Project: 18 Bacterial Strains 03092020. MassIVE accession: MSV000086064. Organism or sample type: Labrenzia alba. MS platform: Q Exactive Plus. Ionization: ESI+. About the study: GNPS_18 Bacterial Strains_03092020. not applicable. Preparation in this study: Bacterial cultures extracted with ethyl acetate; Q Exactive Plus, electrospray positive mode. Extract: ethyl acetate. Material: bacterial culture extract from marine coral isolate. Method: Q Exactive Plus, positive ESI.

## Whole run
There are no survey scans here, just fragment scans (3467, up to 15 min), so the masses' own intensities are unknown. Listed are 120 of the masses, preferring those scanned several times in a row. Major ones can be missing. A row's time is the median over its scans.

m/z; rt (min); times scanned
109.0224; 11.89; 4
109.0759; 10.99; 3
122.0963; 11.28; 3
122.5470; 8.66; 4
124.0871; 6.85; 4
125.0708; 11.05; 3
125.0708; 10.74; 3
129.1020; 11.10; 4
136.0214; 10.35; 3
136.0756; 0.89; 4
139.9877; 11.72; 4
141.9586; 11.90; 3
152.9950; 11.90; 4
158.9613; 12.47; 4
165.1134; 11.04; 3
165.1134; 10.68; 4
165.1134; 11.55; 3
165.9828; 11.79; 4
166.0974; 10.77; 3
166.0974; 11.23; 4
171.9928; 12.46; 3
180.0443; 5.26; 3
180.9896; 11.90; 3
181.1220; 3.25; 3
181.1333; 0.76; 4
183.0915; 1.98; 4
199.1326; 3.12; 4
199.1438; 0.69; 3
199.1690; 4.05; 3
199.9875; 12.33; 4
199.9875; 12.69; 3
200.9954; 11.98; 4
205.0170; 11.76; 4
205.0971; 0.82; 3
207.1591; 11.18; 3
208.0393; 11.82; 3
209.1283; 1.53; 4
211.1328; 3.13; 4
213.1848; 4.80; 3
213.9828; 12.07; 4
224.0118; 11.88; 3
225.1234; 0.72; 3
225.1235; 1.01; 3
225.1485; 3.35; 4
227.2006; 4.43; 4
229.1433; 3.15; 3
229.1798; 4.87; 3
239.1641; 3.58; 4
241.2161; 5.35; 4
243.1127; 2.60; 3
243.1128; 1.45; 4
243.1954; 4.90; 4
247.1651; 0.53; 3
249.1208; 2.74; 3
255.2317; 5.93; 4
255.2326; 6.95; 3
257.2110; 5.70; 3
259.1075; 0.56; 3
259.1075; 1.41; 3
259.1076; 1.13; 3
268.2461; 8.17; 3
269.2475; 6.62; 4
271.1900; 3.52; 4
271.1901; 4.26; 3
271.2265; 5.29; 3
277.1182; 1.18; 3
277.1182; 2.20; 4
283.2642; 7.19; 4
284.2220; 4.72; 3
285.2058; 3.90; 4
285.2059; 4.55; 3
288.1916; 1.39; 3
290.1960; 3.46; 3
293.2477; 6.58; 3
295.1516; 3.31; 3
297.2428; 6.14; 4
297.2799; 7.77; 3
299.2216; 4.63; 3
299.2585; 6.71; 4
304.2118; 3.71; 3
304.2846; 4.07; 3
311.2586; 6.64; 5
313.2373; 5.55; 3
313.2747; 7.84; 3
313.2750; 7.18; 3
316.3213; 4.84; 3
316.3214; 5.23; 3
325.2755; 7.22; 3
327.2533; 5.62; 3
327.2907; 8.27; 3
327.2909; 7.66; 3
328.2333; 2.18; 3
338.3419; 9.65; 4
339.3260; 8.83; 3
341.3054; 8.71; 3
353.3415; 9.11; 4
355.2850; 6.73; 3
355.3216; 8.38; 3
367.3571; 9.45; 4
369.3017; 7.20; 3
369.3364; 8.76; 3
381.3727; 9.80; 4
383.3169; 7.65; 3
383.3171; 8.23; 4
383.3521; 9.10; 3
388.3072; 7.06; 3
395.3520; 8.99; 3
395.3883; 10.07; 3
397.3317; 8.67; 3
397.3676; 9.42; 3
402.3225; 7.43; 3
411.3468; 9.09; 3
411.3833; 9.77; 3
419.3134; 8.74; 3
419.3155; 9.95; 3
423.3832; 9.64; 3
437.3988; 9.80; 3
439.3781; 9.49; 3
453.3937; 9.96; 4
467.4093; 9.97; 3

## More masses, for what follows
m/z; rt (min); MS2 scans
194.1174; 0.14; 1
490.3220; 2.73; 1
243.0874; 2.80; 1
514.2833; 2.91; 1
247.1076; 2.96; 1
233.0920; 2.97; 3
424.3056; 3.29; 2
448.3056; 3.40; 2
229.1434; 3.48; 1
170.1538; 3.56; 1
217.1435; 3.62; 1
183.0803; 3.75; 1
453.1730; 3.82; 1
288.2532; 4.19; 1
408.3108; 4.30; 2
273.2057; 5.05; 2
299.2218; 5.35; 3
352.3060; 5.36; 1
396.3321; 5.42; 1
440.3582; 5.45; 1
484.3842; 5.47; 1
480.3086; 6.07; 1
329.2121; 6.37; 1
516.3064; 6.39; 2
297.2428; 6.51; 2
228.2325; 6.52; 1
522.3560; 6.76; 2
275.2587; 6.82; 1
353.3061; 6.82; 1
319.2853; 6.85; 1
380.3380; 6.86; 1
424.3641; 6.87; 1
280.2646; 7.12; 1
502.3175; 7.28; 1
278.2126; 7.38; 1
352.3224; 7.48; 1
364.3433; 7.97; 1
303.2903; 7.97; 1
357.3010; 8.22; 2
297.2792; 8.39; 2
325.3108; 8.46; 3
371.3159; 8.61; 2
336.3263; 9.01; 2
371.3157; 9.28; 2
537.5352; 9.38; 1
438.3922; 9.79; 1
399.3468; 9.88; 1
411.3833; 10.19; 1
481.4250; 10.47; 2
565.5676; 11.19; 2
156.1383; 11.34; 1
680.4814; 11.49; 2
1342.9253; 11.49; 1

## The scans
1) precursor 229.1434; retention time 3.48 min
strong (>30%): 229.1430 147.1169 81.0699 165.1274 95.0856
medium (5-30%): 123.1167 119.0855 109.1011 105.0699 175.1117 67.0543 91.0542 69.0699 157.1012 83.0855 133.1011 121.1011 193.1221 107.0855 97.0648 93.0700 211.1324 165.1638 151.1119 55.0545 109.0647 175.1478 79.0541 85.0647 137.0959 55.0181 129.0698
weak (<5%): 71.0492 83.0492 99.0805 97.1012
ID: FA 12:2;O2, C12H20O4, [M+H]+ (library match). Only the carbons, unsaturation and extra oxygens of the chain are known. Compound class: fatty acid.
Peaks:
  55.0181 C3H3O+
  55.0545 C4H7+
  67.0543 C5H7+
  69.0699 C5H9+
  71.0492 C4H7O+
  79.0541 C6H7+
  81.0699 C6H9+
  83.0492 C5H7O+
  83.0855 C6H11+
  85.0647 C5H9O+
  91.0542 C7H7+
  93.0700 C7H9+
  95.0856 C7H11+
  97.0648 C6H9O+
  99.0805 C6H11O+
  105.0699 C8H9+
  107.0855 C8H11+
  109.0647 C7H9O+
  109.1011 C8H13+
  119.0855 C9H11+
  121.1011 C9H13+
  123.1167 C9H15+
  129.0698 C10H9+
  133.1011 C10H13+
  147.1169 C11H15+
  157.1012 C12H13+
  165.1274 C11H17O+ (loss of CH2O2 + H2O)
  175.1117 C12H15O+ (loss of 3 H2O)
  193.1221 C12H17O2+ (loss of 2 H2O)
  229.1430 precursor

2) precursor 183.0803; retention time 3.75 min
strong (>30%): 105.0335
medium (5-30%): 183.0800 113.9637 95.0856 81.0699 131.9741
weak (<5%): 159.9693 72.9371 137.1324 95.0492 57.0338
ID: Likely Benzophenone, O=C(c1ccccc1)c1ccccc1 (C13H10O, [M+H]+). Class: Benzene and substituted derivatives.
Peaks:
  95.0492 C6H7O+ (loss of C7H4)
  105.0335 C7H5O+ benzoyl
  183.0800 precursor
Chance of each structure for C13H10O [M+H]+:
  0.73 Benzophenone, O=C(c1ccccc1)c1ccccc1
  0.04 C=C1C=CC=C1C(=O)c1ccccc1 (in silico)
  0.23 not listed

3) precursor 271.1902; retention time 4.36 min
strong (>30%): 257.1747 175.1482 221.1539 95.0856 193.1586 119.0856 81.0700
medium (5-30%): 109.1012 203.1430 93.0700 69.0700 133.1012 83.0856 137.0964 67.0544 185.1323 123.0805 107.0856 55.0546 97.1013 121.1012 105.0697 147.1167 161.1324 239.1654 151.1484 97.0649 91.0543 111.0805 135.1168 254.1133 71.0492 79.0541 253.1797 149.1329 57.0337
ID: Tentatively the lipid FA 14:2;O2 methyl ester (C15H26O4, [M+H]+).
Peaks:
  55.0546 C4H7+
  57.0337 C3H5O+
  67.0544 C5H7+
  69.0700 C5H9+
  71.0492 C4H7O+
  79.0541 C6H7+
  81.0700 C6H9+
  83.0856 C6H11+
  91.0543 C7H7+
  93.0700 C7H9+
  95.0856 C7H11+
  97.0649 C6H9O+
  97.1013 C7H13+
  105.0697 C8H9+
  107.0856 C8H11+
  109.1012 C8H13+
  111.0805 C7H11O+
  119.0856 C9H11+
  121.1012 C9H13+
  123.0805 C8H11O+
  133.1012 C10H13+
  135.1168 C10H15+
  137.0964 C9H13O+
  147.1167 C11H15+
  149.1329 C11H17+
  151.1484 C11H19+
  161.1324 C12H17+
  175.1482 C13H19+
  185.1323 C14H17+
  193.1586 C13H21O+ (loss of C2H6O3)
  203.1430 C14H19O+
  221.1539 C14H21O2+
  239.1654 C14H23O3+ (loss of CH4O)
  253.1797 C15H25O3+ (loss of H2O)
  257.1747 C14H25O4+ (loss of CH2)

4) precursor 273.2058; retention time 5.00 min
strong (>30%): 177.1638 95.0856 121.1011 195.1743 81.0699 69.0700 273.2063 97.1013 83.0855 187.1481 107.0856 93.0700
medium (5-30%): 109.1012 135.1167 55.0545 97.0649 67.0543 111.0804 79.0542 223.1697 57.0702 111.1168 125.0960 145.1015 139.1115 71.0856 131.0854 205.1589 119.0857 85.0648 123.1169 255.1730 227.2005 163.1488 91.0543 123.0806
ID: Tentatively 14-methoxy-14-oxotetradecanoic acid, COC(=O)CCCCCCCCCCCCC(=O)O or a related isomer (C15H28O4, [M+H]+). Class: Fatty Acyls.
Peaks:
  55.0545 C4H7+
  57.0702 C4H9+
  67.0543 C5H7+
  69.0700 C5H9+
  71.0856 C5H11+
  79.0542 C6H7+
  81.0699 C6H9+
  83.0855 C6H11+
  85.0648 C5H9O+
  91.0543 C7H7+
  93.0700 C7H9+
  95.0856 C7H11+
  97.0649 C6H9O+
  97.1013 C7H13+
  107.0856 C8H11+
  109.1012 C8H13+
  111.0804 C7H11O+
  111.1168 C8H15+
  119.0857 C9H11+
  121.1011 C9H13+
  123.0806 C8H11O+
  123.1169 C9H15+
  125.0960 C8H13O+
  131.0854 C10H11+
  135.1167 C10H15+
  139.1115 C9H15O+
  145.1015 C11H13+
  163.1488 C12H19+
  177.1638 C13H21+
  187.1481 C14H19+
  195.1743 C13H23O+ (loss of C2H6O3)
  205.1589 C14H21O+
  223.1697 C14H23O2+
  227.2005 C14H27O2+ (loss of CH2O2)
  273.2063 precursor
Chance of each structure for C15H28O4 [M+H]+:
  0.35 14-methoxy-14-oxotetradecanoic acid, COC(=O)CCCCCCCCCCCCC(=O)O
  0.06 Pentadecanedioic acid, O=C(O)CCCCCCCCCCCCCC(=O)O
  0.59 not listed

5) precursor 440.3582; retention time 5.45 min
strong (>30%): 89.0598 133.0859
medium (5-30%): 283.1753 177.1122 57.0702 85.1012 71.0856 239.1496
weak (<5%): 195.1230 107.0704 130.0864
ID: Tentatively CCCCCCCCCCOCCOCCOCCOCCOCCOCCO or a related isomer (C22H46O7, [M+NH4]+). Class: Organooxygen compounds.
Peaks:
  57.0702 C4H9+
  71.0856 C5H11+
  85.1012 C6H13+
  89.0598 C4H9O2+
  133.0859 C6H13O3+
  177.1122 C8H17O4+
  239.1496 C10H23O6+
  283.1753 C12H27O7+

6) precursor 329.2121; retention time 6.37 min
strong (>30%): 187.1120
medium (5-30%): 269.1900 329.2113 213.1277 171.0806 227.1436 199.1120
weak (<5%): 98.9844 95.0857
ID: Tentatively methyl 7-oxodehydroabietate, COC(=O)C1(C)CCCC2(C)c3ccc(C(C)C)cc3C(=O)CC12 or a related isomer (C21H28O3, [M+H]+). Class: Prenol lipids.
Peaks:
  171.0806 C12H11O+
  187.1120 C13H15O+
  199.1120 C14H15O+
  213.1277 C15H17O+
  227.1436 C16H19O+
  269.1900 C19H25O+ (loss of C2H4O2)
  329.2113 precursor
Chance of each structure for C21H28O3 [M+H]+:
  0.36 methyl 7-oxodehydroabietate, COC(=O)C1(C)CCCC2(C)c3ccc(C(C)C)cc3C(=O)CC12
  0.06 COC(=O)C1(C)CCCC2(C)c3cc(O)c(C(C)C)cc3C=CC12
  0.05 C=C(C)c1cc(O)cc2c1CCC1C(C)(C(=O)OC)CCCC21C
  0.53 not listed

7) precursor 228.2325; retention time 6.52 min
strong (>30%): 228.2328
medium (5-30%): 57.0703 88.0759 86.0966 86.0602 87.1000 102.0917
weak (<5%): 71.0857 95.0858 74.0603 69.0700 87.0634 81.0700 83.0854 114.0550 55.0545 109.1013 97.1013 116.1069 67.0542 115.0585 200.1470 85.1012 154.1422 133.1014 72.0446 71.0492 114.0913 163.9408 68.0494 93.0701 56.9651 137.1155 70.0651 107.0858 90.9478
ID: [M+H]+ of C14H29NO; probably Tetradecanamide, CCCCCCCCCCCCCC(N)=O or a near isomer.
Peaks:
  55.0545 C4H7+
  57.0703 C4H9+
  67.0542 C5H7+
  68.0494 C4H6N+
  69.0700 C5H9+
  70.0651 C4H8N+
  71.0492 C4H7O+
  71.0857 C5H11+
  72.0446 C3H6NO+
  74.0603 C3H8NO+
  81.0700 C6H9+
  83.0854 C6H11+
  85.1012 C6H13+
  86.0602 C4H8NO+
  86.0966 C5H12N+
  88.0759 C4H10NO+
  93.0701 C7H9+
  95.0858 C7H11+
  97.1013 C7H13+
  102.0917 C5H12NO+
  107.0858 C8H11+
  109.1013 C8H13+
  114.0913 C6H12NO+
  116.1069 C6H14NO+
  228.2328 precursor
Chance of each structure for C14H29NO [M+H]+:
  0.39 Tetradecanamide, CCCCCCCCCCCCCC(N)=O
  0.61 not listed

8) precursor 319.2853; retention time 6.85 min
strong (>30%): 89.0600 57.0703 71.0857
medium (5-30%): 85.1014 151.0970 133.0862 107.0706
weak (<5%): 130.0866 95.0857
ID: Putatively Triethylene Glycol Monododecyl Ether (C18H38O4, [M+H]+): CCCCCCCCCCCCOCCOCCOCCO The spectrum does not place double bonds or branches.
Peaks:
  57.0703 C4H9+
  71.0857 C5H11+
  85.1014 C6H13+
  107.0706 C4H11O3+
  151.0970 C6H15O4+

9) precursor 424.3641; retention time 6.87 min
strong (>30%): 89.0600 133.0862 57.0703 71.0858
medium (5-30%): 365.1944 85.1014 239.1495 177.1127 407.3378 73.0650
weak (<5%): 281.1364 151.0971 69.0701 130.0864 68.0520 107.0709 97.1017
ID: Tentatively Laureth-5, CCCCCCCCCCCCOCCOCCOCCOCCOCCO or a related isomer (C22H46O6, [M+NH4]+). Class: Organooxygen compounds.
Peaks:
  57.0703 C4H9+
  71.0858 C5H11+
  73.0650 C4H9O+
  85.1014 C6H13+
  151.0971 C6H15O4+
  239.1495 C10H23O6+
  407.3378 C22H47O6+ (loss of NH3)

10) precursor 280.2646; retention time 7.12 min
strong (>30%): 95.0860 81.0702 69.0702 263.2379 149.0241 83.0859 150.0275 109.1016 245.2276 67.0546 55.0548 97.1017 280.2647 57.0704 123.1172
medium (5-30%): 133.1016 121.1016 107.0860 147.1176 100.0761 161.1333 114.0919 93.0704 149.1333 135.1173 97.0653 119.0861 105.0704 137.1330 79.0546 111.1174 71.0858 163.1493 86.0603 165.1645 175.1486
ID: Tentatively the lipid FA 18:2 amide (C18H33NO, [M+H]+).
Peaks:
  55.0548 C4H7+
  57.0704 C4H9+
  67.0546 C5H7+
  69.0702 C5H9+
  71.0858 C5H11+
  79.0546 C6H7+
  81.0702 C6H9+
  83.0859 C6H11+
  86.0603 C4H8NO+
  93.0704 C7H9+
  95.0860 C7H11+
  97.0653 C6H9O+
  97.1017 C7H13+
  100.0761 C5H10NO+
  105.0704 C8H9+
  107.0860 C8H11+
  109.1016 C8H13+
  111.1174 C8H15+
  114.0919 C6H12NO+
  119.0861 C9H11+
  121.1016 C9H13+
  123.1172 C9H15+
  133.1016 C10H13+
  135.1173 C10H15+
  137.1330 C10H17+
  147.1176 C11H15+
  149.1333 C11H17+
  165.1645 C12H21+
  245.2276 C18H29+ (loss of H2O + NH3)
  263.2379 C18H31O+ (loss of NH3)
  280.2647 precursor

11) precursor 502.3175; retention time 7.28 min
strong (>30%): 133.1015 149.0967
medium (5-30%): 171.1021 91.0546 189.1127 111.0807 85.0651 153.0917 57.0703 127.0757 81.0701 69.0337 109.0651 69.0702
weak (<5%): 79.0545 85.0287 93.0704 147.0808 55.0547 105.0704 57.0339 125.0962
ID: Likely CCCc1ccc(C2OC(C(O)CO)C3OC(c4ccc(CCC)cc4)OC(CCC)C3O2)cc1 (C29H40O6, [M+NH4]+). Class: Benzene and substituted derivatives.
Peaks:
  57.0703 C4H9+
  69.0337 C4H5O+
  69.0702 C5H9+
  79.0545 C6H7+
  81.0701 C6H9+
  85.0287 C4H5O2+
  85.0651 C5H9O+
  91.0546 C7H7+ benzyl/tropylium
  93.0704 C7H9+
  109.0651 C7H9O+
  111.0807 C7H11O+
  127.0757 C7H11O2+
  133.1015 C10H13+
  149.0967 C10H13O+
  153.0917 C9H13O2+
  171.1021 C9H15O3+
  189.1127 C9H17O4+
Chance of each structure for C29H40O6 [M+NH4]+:
  0.81 CCCc1ccc(C2OC(C(O)CO)C3OC(c4ccc(CCC)cc4)OC(CCC)C3O2)cc1
  0.19 not listed

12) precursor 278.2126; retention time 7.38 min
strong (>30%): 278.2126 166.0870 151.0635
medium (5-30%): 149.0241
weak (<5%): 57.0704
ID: Putatively 2-Ethylhexyl 4-(dimethylamino)benzoate (C17H27NO2, [M+H]+): CCCCC(CC)COC(=O)c1ccc(N(C)C)cc1 Alternative with the same formula: Terbucarb (CNC(=O)Oc1c(C(C)(C)C)cc(C)cc1C(C)(C)C). Class: Benzenoids / Benzene and substituted derivatives.
Peaks:
  151.0635 C8H9NO2+•
  166.0870 C9H12NO2+
  278.2126 precursor

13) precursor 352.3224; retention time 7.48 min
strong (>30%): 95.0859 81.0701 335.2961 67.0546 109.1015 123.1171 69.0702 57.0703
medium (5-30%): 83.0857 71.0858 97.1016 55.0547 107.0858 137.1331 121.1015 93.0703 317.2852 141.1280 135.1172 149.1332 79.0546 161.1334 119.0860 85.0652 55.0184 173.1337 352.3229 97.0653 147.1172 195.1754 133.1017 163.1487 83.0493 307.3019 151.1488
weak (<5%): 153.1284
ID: Tentatively the lipid FA 22:3 (C22H38O2, [M+NH4]+).
Peaks:
  55.0184 C3H3O+
  55.0547 C4H7+
  57.0703 C4H9+
  67.0546 C5H7+
  69.0702 C5H9+
  71.0858 C5H11+
  79.0546 C6H7+
  81.0701 C6H9+
  83.0493 C5H7O+
  83.0857 C6H11+
  85.0652 C5H9O+
  93.0703 C7H9+
  95.0859 C7H11+
  97.0653 C6H9O+
  97.1016 C7H13+
  107.0858 C8H11+
  109.1015 C8H13+
  119.0860 C9H11+
  121.1015 C9H13+
  123.1171 C9H15+
  133.1017 C10H13+
  135.1172 C10H15+
  137.1331 C10H17+
  141.1280 C9H17O+
  147.1172 C11H15+
  149.1332 C11H17+
  151.1488 C11H19+
  153.1284 C10H17O+
  161.1334 C12H17+
  163.1487 C12H19+
  195.1754 C13H23O+
  317.2852 C22H37O+ (loss of H2O + NH3)
  335.2961 C22H39O2+ (loss of NH3)
  352.3229 precursor

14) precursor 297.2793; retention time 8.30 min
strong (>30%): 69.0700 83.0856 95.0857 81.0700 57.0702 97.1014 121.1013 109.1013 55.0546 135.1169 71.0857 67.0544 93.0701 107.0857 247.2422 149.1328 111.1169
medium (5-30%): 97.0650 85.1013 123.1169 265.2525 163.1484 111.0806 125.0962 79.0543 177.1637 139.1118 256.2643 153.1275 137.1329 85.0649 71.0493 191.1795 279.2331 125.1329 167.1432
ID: Tentatively the lipid FA 18:1 methyl ester (C19H36O2, [M+H]+).
Peaks:
  55.0546 C4H7+
  57.0702 C4H9+
  67.0544 C5H7+
  69.0700 C5H9+
  71.0493 C4H7O+
  71.0857 C5H11+
  79.0543 C6H7+
  81.0700 C6H9+
  83.0856 C6H11+
  85.0649 C5H9O+
  85.1013 C6H13+
  93.0701 C7H9+
  95.0857 C7H11+
  97.0650 C6H9O+
  97.1014 C7H13+
  107.0857 C8H11+
  109.1013 C8H13+
  111.0806 C7H11O+
  111.1169 C8H15+
  121.1013 C9H13+
  123.1169 C9H15+
  125.0962 C8H13O+
  125.1329 C9H17+
  135.1169 C10H15+
  137.1329 C10H17+
  139.1118 C9H15O+
  149.1328 C11H17+
  153.1275 C10H17O+
  163.1484 C12H19+
  167.1432 C11H19O+
  247.2422 C18H31+
  265.2525 C18H33O+ (loss of CH4O)

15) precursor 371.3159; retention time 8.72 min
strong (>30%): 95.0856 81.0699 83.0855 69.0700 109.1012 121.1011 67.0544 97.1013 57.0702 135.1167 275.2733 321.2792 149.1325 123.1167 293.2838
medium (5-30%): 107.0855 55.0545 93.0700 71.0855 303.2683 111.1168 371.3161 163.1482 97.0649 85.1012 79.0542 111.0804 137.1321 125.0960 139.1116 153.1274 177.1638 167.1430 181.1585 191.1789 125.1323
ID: Tentatively Docosanedioate, O=C(O)CCCCCCCCCCCCCCCCCCCCC(=O)O or a related isomer (C22H42O4, [M+H]+). Class: Fatty Acyls.
Peaks:
  55.0545 C4H7+
  57.0702 C4H9+
  67.0544 C5H7+
  69.0700 C5H9+
  71.0855 C5H11+
  79.0542 C6H7+
  81.0699 C6H9+
  83.0855 C6H11+
  85.1012 C6H13+
  93.0700 C7H9+
  95.0856 C7H11+
  97.0649 C6H9O+
  97.1013 C7H13+
  107.0855 C8H11+
  109.1012 C8H13+
  111.0804 C7H11O+
  111.1168 C8H15+
  121.1011 C9H13+
  123.1167 C9H15+
  125.0960 C8H13O+
  125.1323 C9H17+
  135.1167 C10H15+
  137.1321 C10H17+
  139.1116 C9H15O+
  149.1325 C11H17+
  153.1274 C10H17O+
  163.1482 C12H19+
  167.1430 C11H19O+
  177.1638 C13H21+
  181.1585 C12H21O+
  191.1789 C14H23+
  275.2733 C20H35+
  293.2838 C20H37O+ (loss of C2H6O3)
  303.2683 C21H35O+
  321.2792 C21H37O2+
  371.3161 precursor

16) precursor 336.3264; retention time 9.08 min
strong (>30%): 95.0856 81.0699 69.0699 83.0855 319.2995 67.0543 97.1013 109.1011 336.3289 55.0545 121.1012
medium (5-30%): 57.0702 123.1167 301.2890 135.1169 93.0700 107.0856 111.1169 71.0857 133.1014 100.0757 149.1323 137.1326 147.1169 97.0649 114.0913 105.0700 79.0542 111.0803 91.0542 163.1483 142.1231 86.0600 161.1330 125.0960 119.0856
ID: Tentatively the lipid FA 22:2 amide (C22H41NO, [M+H]+).
Peaks:
  55.0545 C4H7+
  57.0702 C4H9+
  67.0543 C5H7+
  69.0699 C5H9+
  71.0857 C5H11+
  79.0542 C6H7+
  81.0699 C6H9+
  83.0855 C6H11+
  86.0600 C4H8NO+
  91.0542 C7H7+
  93.0700 C7H9+
  95.0856 C7H11+
  97.0649 C6H9O+
  97.1013 C7H13+
  100.0757 C5H10NO+
  105.0700 C8H9+
  107.0856 C8H11+
  109.1011 C8H13+
  111.0803 C7H11O+
  111.1169 C8H15+
  114.0913 C6H12NO+
  119.0856 C9H11+
  121.1012 C9H13+
  123.1167 C9H15+
  125.0960 C8H13O+
  133.1014 C10H13+
  135.1169 C10H15+
  137.1326 C10H17+
  142.1231 C8H16NO+
  147.1169 C11H15+
  149.1323 C11H17+
  161.1330 C12H17+
  163.1483 C12H19+
  301.2890 C22H37+ (loss of H2O + NH3)
  319.2995 C22H39O+ (loss of NH3)
  336.3289 precursor

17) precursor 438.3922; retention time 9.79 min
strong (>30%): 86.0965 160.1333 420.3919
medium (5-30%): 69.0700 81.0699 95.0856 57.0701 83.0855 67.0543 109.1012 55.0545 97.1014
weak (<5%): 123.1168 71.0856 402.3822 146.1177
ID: Tentatively the lipid FA 21:1 amide of leucine (C27H51NO3, [M+H]+).
Peaks:
  55.0545 C4H7+
  57.0701 C4H9+
  67.0543 C5H7+
  69.0700 C5H9+
  71.0856 C5H11+
  81.0699 C6H9+
  83.0855 C6H11+
  86.0965 C5H12N+
  95.0856 C7H11+
  97.1014 C7H13+
  109.1012 C8H13+
  123.1168 C9H15+
  160.1333 C8H18NO2+

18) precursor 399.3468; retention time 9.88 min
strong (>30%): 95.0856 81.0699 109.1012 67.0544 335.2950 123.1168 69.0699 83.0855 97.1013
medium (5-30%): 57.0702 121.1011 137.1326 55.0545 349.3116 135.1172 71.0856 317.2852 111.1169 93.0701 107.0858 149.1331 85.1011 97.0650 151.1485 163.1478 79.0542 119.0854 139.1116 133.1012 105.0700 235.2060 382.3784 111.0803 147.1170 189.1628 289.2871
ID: Tentatively Tetracosanedioic acid, O=C(O)CCCCCCCCCCCCCCCCCCCCCCC(=O)O or a related isomer (C24H46O4, [M+H]+). Class: Fatty Acyls.
Peaks:
  55.0545 C4H7+
  57.0702 C4H9+
  67.0544 C5H7+
  69.0699 C5H9+
  71.0856 C5H11+
  79.0542 C6H7+
  81.0699 C6H9+
  83.0855 C6H11+
  85.1011 C6H13+
  93.0701 C7H9+
  95.0856 C7H11+
  97.0650 C6H9O+
  97.1013 C7H13+
  105.0700 C8H9+
  107.0858 C8H11+
  109.1012 C8H13+
  111.0803 C7H11O+
  111.1169 C8H15+
  119.0854 C9H11+
  121.1011 C9H13+
  123.1168 C9H15+
  133.1012 C10H13+
  135.1172 C10H15+
  137.1326 C10H17+
  139.1116 C9H15O+
  147.1170 C11H15+
  149.1331 C11H17+
  151.1485 C11H19+
  163.1478 C12H19+
  317.2852 C22H37O+
  335.2950 C22H39O2+
  349.3116 C23H41O2+
Chance of each structure for C24H46O4 [M+H]+:
  0.30 Tetracosanedioic acid, O=C(O)CCCCCCCCCCCCCCCCCCCCCCC(=O)O
  0.70 not listed

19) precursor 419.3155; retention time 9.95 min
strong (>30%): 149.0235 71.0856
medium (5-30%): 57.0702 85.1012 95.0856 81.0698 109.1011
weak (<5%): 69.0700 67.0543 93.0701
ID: C26H42O4, [M+H]+: Diisononyl phthalate or an isomer (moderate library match). CC(C)CCCCCCOC(=O)c1ccccc1C(=O)OCCCCCCC(C)C. (Benzene and substituted derivatives).
Peaks:
  57.0702 C4H9+
  71.0856 C5H11+
  85.1012 C6H13+
  149.0235 C8H5O3+

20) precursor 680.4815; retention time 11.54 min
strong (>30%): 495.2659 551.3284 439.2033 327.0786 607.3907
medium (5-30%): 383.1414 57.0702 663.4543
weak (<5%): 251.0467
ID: Likely Tris(2,4-di-tert-butylphenyl)phosphate, CC(C)(C)c1ccc(OP(=O)(Oc2ccc(C(C)(C)C)cc2C(C)(C)C)Oc2ccc(C(C)(C)C)cc2C(C)(C)C)c(C(C)(C)C)c1 (C42H63O4P, [M+NH4]+). Class: Organic phosphoric acids and derivatives.
Peaks:
  57.0702 C4H9+ (piece *C(C)(C)C)
  327.0786 C18H16O4P+
  383.1414 C22H24O4P+
  439.2033 C26H32O4P+
  495.2659 C30H40O4P+
  551.3284 C34H48O4P+
  607.3907 C38H56O4P+ (loss of C4H11N)
  663.4543 C42H64O4P+ (loss of NH3)
Chance of each structure for C42H63O4P [M+NH4]+:
  0.83 Tris(2,4-di-tert-butylphenyl)phosphate, CC(C)(C)c1ccc(OP(=O)(Oc2ccc(C(C)(C)C)cc2C(C)(C)C)Oc2ccc(C(C)(C)C)cc2C(C)(C)C)c(C(C)(C)C)c1
  0.17 not listed

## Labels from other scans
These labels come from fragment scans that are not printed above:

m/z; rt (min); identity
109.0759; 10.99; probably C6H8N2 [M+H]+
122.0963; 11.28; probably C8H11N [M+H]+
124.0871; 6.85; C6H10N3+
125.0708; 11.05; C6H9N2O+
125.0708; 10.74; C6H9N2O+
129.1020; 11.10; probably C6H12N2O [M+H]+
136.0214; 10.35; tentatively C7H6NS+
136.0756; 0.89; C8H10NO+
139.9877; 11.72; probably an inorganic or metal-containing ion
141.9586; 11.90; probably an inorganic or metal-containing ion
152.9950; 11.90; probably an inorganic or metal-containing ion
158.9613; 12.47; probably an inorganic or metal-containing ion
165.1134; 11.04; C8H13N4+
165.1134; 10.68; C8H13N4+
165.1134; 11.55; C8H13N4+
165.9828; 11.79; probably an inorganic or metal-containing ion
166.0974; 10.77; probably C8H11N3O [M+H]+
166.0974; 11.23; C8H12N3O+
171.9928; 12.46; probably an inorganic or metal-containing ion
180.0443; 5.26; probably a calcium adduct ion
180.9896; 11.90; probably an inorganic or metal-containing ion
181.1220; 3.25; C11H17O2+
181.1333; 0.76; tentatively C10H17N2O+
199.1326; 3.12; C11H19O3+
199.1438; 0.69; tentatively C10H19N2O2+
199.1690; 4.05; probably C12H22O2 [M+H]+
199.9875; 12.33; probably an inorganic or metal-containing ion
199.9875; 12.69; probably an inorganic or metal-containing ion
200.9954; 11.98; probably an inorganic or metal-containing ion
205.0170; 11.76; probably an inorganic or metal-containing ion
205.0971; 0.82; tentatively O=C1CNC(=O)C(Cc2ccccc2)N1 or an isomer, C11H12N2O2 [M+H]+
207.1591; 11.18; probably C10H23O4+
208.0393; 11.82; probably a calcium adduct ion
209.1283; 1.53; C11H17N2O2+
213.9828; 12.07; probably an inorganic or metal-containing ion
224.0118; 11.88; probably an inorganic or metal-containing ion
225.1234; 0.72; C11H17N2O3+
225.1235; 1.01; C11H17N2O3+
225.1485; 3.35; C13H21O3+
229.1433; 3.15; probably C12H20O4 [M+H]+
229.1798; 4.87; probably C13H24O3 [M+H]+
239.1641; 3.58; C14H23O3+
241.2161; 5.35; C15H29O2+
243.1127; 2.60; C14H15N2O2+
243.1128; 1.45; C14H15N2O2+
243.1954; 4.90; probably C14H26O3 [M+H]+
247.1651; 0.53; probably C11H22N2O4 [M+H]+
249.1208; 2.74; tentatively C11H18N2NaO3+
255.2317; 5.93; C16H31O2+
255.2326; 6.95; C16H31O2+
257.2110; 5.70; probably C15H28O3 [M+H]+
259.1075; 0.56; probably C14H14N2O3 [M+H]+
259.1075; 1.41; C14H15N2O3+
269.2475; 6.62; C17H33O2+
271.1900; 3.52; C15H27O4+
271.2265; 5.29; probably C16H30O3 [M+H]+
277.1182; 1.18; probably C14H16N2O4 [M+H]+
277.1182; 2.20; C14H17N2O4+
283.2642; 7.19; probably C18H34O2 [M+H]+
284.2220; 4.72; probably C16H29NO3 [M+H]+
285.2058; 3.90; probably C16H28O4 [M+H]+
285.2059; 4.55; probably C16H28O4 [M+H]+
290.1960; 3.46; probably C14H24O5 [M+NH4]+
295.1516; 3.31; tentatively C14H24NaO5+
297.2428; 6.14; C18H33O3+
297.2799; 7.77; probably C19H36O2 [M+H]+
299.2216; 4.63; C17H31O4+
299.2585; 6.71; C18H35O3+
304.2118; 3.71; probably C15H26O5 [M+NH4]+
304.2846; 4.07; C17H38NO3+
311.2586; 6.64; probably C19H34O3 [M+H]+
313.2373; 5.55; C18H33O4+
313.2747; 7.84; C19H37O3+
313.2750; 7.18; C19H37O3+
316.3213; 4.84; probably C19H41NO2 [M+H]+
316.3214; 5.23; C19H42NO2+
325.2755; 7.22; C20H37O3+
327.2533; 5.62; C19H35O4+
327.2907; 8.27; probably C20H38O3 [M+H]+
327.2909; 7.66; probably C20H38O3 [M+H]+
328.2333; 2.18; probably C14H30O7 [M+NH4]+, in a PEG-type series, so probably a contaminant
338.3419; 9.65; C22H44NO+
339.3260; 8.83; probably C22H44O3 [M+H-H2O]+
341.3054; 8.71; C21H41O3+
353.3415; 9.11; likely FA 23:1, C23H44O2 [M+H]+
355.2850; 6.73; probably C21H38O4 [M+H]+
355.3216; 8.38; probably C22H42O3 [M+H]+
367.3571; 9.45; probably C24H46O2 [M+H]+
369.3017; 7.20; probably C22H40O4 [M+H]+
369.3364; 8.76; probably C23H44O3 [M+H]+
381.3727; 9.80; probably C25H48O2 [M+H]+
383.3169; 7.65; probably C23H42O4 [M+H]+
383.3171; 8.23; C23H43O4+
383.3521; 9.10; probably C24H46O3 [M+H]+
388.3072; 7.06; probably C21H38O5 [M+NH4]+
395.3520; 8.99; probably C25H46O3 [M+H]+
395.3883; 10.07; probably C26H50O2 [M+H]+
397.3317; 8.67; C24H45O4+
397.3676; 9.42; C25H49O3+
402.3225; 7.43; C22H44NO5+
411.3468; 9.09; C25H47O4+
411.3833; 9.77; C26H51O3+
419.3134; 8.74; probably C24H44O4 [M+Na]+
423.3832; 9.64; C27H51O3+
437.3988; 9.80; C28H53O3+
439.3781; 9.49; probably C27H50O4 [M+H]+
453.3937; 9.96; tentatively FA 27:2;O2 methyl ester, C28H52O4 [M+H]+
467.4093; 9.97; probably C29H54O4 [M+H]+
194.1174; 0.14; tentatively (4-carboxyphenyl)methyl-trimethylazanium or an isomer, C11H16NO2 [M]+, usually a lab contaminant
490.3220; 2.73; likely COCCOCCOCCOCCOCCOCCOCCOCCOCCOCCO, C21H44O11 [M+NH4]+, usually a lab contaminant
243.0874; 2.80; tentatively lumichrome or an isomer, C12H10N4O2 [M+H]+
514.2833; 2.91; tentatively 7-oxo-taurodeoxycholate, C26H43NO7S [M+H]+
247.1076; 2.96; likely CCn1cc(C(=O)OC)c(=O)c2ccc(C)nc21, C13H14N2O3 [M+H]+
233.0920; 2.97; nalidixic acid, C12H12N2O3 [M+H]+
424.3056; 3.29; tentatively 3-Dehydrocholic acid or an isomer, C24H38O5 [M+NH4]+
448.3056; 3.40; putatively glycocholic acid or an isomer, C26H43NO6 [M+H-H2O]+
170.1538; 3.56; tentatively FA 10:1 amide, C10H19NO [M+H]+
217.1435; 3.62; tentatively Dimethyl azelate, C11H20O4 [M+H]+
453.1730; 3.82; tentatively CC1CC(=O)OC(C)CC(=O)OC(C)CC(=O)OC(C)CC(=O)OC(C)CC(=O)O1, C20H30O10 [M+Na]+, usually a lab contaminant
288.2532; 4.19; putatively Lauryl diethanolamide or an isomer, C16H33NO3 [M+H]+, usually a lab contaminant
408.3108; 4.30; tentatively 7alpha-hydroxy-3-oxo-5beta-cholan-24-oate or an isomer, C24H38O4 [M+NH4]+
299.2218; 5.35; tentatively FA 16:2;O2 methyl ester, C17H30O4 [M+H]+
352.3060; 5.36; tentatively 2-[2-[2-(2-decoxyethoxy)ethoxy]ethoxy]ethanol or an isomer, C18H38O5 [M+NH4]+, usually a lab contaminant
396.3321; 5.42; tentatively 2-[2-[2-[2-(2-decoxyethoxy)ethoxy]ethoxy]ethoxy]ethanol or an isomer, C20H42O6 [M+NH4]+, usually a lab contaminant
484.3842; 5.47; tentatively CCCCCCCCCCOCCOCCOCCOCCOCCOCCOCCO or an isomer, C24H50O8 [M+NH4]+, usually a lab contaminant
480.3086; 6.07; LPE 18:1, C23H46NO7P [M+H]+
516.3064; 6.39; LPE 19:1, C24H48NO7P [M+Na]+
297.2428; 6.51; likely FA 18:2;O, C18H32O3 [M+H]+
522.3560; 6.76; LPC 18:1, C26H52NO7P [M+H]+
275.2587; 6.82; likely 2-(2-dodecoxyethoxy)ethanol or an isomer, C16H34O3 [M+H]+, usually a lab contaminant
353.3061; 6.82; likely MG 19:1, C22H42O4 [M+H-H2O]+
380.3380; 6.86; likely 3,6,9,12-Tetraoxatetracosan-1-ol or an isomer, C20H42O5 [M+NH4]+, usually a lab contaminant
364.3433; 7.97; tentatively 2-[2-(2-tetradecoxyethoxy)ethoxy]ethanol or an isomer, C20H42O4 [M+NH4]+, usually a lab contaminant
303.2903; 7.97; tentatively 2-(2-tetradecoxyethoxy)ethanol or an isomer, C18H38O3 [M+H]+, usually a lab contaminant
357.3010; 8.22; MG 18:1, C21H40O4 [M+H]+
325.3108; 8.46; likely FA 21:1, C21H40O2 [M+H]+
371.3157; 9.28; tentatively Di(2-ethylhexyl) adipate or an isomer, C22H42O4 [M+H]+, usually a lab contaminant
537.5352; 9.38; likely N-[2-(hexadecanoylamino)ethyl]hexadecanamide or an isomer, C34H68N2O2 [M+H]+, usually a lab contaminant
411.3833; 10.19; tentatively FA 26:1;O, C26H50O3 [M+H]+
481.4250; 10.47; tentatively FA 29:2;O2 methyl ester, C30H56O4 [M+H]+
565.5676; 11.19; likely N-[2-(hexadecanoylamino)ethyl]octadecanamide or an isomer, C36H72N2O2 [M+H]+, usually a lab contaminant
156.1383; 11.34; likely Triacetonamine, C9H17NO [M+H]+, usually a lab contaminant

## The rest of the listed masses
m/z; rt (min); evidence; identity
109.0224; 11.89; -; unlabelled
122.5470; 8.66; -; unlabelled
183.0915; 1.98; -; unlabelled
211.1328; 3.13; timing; probably [M+H-H2O]+ of the molecule that gives 229.1433 (C12H20O4)
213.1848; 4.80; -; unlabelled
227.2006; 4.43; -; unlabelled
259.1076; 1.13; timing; probably [M+H-H2O]+ of the molecule that gives 277.1182 (C14H16N2O4)
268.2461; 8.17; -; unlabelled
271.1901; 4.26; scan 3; tentatively FA 14:2;O2 methyl ester, C15H26O4 [M+H]+
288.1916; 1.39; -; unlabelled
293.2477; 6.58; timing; probably [M+H-H2O]+ of the molecule that gives 311.2586 (C19H34O3)
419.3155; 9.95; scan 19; tentatively Diisononyl phthalate or an isomer, C26H42O4 [M+H]+, usually a lab contaminant
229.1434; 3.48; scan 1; putatively FA 12:2;O2, C12H20O4 [M+H]+
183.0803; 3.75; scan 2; likely Benzophenone, C13H10O [M+H]+, usually a lab contaminant
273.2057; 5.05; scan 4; tentatively 14-methoxy-14-oxotetradecanoic acid or an isomer, C15H28O4 [M+H]+
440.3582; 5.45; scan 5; tentatively CCCCCCCCCCOCCOCCOCCOCCOCCOCCO or an isomer, C22H46O7 [M+NH4]+, usually a lab contaminant
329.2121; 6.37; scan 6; tentatively methyl 7-oxodehydroabietate or an isomer, C21H28O3 [M+H]+
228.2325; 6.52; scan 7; likely Tetradecanamide or an isomer, C14H29NO [M+H]+, usually a lab contaminant
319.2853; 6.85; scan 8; putatively Triethylene Glycol Monododecyl Ether or an isomer, C18H38O4 [M+H]+, usually a lab contaminant
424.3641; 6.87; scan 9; tentatively Laureth-5 or an isomer, C22H46O6 [M+NH4]+, usually a lab contaminant
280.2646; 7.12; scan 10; tentatively FA 18:2 amide, C18H33NO [M+H]+
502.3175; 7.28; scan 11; likely CCCc1ccc(C2OC(C(O)CO)C3OC(c4ccc(CCC)cc4)OC(CCC)C3O2)cc1, C29H40O6 [M+NH4]+
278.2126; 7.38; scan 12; putatively 2-Ethylhexyl 4-(dimethylamino)benzoate or an isomer, C17H27NO2 [M+H]+
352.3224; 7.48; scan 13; tentatively FA 22:3, C22H38O2 [M+NH4]+
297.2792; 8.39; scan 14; tentatively FA 18:1 methyl ester, C19H36O2 [M+H]+
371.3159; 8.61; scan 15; tentatively Docosanedioate or an isomer, C22H42O4 [M+H]+
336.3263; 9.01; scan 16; tentatively FA 22:2 amide, C22H41NO [M+H]+, usually a lab contaminant
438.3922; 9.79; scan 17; tentatively FA 21:1 amide of leucine, C27H51NO3 [M+H]+
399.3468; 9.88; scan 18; tentatively Tetracosanedioic acid or an isomer, C24H46O4 [M+H]+
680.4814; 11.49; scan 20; likely Tris(2,4-di-tert-butylphenyl)phosphate, C42H63O4P [M+NH4]+, usually a lab contaminant
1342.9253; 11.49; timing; probably [2M+NH4]+ of the molecule that gives 680.4814 (likely Tris(2,4-di-tert-butylphenyl)phosphate), usually a lab contaminant

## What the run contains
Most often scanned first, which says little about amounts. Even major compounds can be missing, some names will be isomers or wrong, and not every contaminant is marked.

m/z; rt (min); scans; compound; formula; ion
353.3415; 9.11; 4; likely FA 23:1; C23H44O2; [M+H]+
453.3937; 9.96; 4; tentatively FA 27:2;O2 methyl ester; C28H52O4; [M+H]+
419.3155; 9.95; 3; tentatively Diisononyl phthalate or an isomer, usually a lab contaminant; C26H42O4; [M+H]+
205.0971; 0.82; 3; tentatively O=C1CNC(=O)C(Cc2ccccc2)N1 or an isomer; C11H12N2O2; [M+H]+
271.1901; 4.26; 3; tentatively FA 14:2;O2 methyl ester; C15H26O4; [M+H]+
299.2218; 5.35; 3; tentatively FA 16:2;O2 methyl ester; C17H30O4; [M+H]+
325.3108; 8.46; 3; likely FA 21:1; C21H40O2; [M+H]+
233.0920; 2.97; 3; nalidixic acid; C12H12N2O3; [M+H]+
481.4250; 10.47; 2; tentatively FA 29:2;O2 methyl ester; C30H56O4; [M+H]+
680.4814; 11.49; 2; likely Tris(2,4-di-tert-butylphenyl)phosphate, usually a lab contaminant; C42H63O4P; [M+NH4]+
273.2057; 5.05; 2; tentatively 14-methoxy-14-oxotetradecanoic acid or an isomer; C15H28O4; [M+H]+
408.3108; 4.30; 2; tentatively 7alpha-hydroxy-3-oxo-5beta-cholan-24-oate or an isomer; C24H38O4; [M+NH4]+
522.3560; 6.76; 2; LPC 18:1; C26H52NO7P; [M+H]+
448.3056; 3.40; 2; putatively glycocholic acid or an isomer; C26H43NO6; [M+H-H2O]+
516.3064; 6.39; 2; LPE 19:1; C24H48NO7P; [M+Na]+
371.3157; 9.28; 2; tentatively Di(2-ethylhexyl) adipate or an isomer, usually a lab contaminant; C22H42O4; [M+H]+
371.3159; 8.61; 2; tentatively Docosanedioate or an isomer; C22H42O4; [M+H]+
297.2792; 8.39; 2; tentatively FA 18:1 methyl ester; C19H36O2; [M+H]+
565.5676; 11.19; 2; likely N-[2-(hexadecanoylamino)ethyl]octadecanamide or an isomer, usually a lab contaminant; C36H72N2O2; [M+H]+
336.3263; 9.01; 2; tentatively FA 22:2 amide, usually a lab contaminant; C22H41NO; [M+H]+
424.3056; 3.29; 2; tentatively 3-Dehydrocholic acid or an isomer; C24H38O5; [M+NH4]+
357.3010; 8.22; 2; MG 18:1; C21H40O4; [M+H]+
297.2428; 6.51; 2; likely FA 18:2;O; C18H32O3; [M+H]+
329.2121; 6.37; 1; tentatively methyl 7-oxodehydroabietate or an isomer; C21H28O3; [M+H]+
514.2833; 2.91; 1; tentatively 7-oxo-taurodeoxycholate; C26H43NO7S; [M+H]+
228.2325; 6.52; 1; likely Tetradecanamide or an isomer, usually a lab contaminant; C14H29NO; [M+H]+
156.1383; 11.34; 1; likely Triacetonamine, usually a lab contaminant; C9H17NO; [M+H]+
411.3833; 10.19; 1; tentatively FA 26:1;O; C26H50O3; [M+H]+
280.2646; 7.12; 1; tentatively FA 18:2 amide; C18H33NO; [M+H]+
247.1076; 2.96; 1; likely CCn1cc(C(=O)OC)c(=O)c2ccc(C)nc21; C13H14N2O3; [M+H]+
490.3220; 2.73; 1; likely COCCOCCOCCOCCOCCOCCOCCOCCOCCOCCO, usually a lab contaminant; C21H44O11; [M+NH4]+
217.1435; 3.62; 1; tentatively Dimethyl azelate; C11H20O4; [M+H]+
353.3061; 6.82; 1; likely MG 19:1; C22H42O4; [M+H-H2O]+
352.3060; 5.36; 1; tentatively 2-[2-[2-(2-decoxyethoxy)ethoxy]ethoxy]ethanol or an isomer, usually a lab contaminant; C18H38O5; [M+NH4]+
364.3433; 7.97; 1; tentatively 2-[2-(2-tetradecoxyethoxy)ethoxy]ethanol or an isomer, usually a lab contaminant; C20H42O4; [M+NH4]+
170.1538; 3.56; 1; tentatively FA 10:1 amide; C10H19NO; [M+H]+
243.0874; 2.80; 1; tentatively lumichrome or an isomer; C12H10N4O2; [M+H]+
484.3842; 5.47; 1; tentatively CCCCCCCCCCOCCOCCOCCOCCOCCOCCOCCO or an isomer, usually a lab contaminant; C24H50O8; [M+NH4]+
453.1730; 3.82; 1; tentatively CC1CC(=O)OC(C)CC(=O)OC(C)CC(=O)OC(C)CC(=O)OC(C)CC(=O)O1, usually a lab contaminant; C20H30O10; [M+Na]+
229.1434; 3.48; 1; putatively FA 12:2;O2; C12H20O4; [M+H]+
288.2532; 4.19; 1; putatively Lauryl diethanolamide or an isomer, usually a lab contaminant; C16H33NO3; [M+H]+
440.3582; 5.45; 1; tentatively CCCCCCCCCCOCCOCCOCCOCCOCCOCCO or an isomer, usually a lab contaminant; C22H46O7; [M+NH4]+
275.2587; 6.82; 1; likely 2-(2-dodecoxyethoxy)ethanol or an isomer, usually a lab contaminant; C16H34O3; [M+H]+
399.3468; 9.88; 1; tentatively Tetracosanedioic acid or an isomer; C24H46O4; [M+H]+
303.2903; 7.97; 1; tentatively 2-(2-tetradecoxyethoxy)ethanol or an isomer, usually a lab contaminant; C18H38O3; [M+H]+
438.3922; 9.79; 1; tentatively FA 21:1 amide of leucine; C27H51NO3; [M+H]+
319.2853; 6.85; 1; putatively Triethylene Glycol Monododecyl Ether or an isomer, usually a lab contaminant; C18H38O4; [M+H]+
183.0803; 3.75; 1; likely Benzophenone, usually a lab contaminant; C13H10O; [M+H]+
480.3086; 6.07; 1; LPE 18:1; C23H46NO7P; [M+H]+
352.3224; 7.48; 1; tentatively FA 22:3; C22H38O2; [M+NH4]+
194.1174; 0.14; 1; tentatively (4-carboxyphenyl)methyl-trimethylazanium or an isomer, usually a lab contaminant; C11H16NO2; [M]+
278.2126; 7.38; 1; putatively 2-Ethylhexyl 4-(dimethylamino)benzoate or an isomer; C17H27NO2; [M+H]+
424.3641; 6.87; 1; tentatively Laureth-5 or an isomer, usually a lab contaminant; C22H46O6; [M+NH4]+
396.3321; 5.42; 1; tentatively 2-[2-[2-[2-(2-decoxyethoxy)ethoxy]ethoxy]ethoxy]ethanol or an isomer, usually a lab contaminant; C20H42O6; [M+NH4]+
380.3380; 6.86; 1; likely 3,6,9,12-Tetraoxatetracosan-1-ol or an isomer, usually a lab contaminant; C20H42O5; [M+NH4]+
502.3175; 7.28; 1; likely CCCc1ccc(C2OC(C(O)CO)C3OC(c4ccc(CCC)cc4)OC(CCC)C3O2)cc1; C29H40O6; [M+NH4]+
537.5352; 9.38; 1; likely N-[2-(hexadecanoylamino)ethyl]hexadecanamide or an isomer, usually a lab contaminant; C34H68N2O2; [M+H]+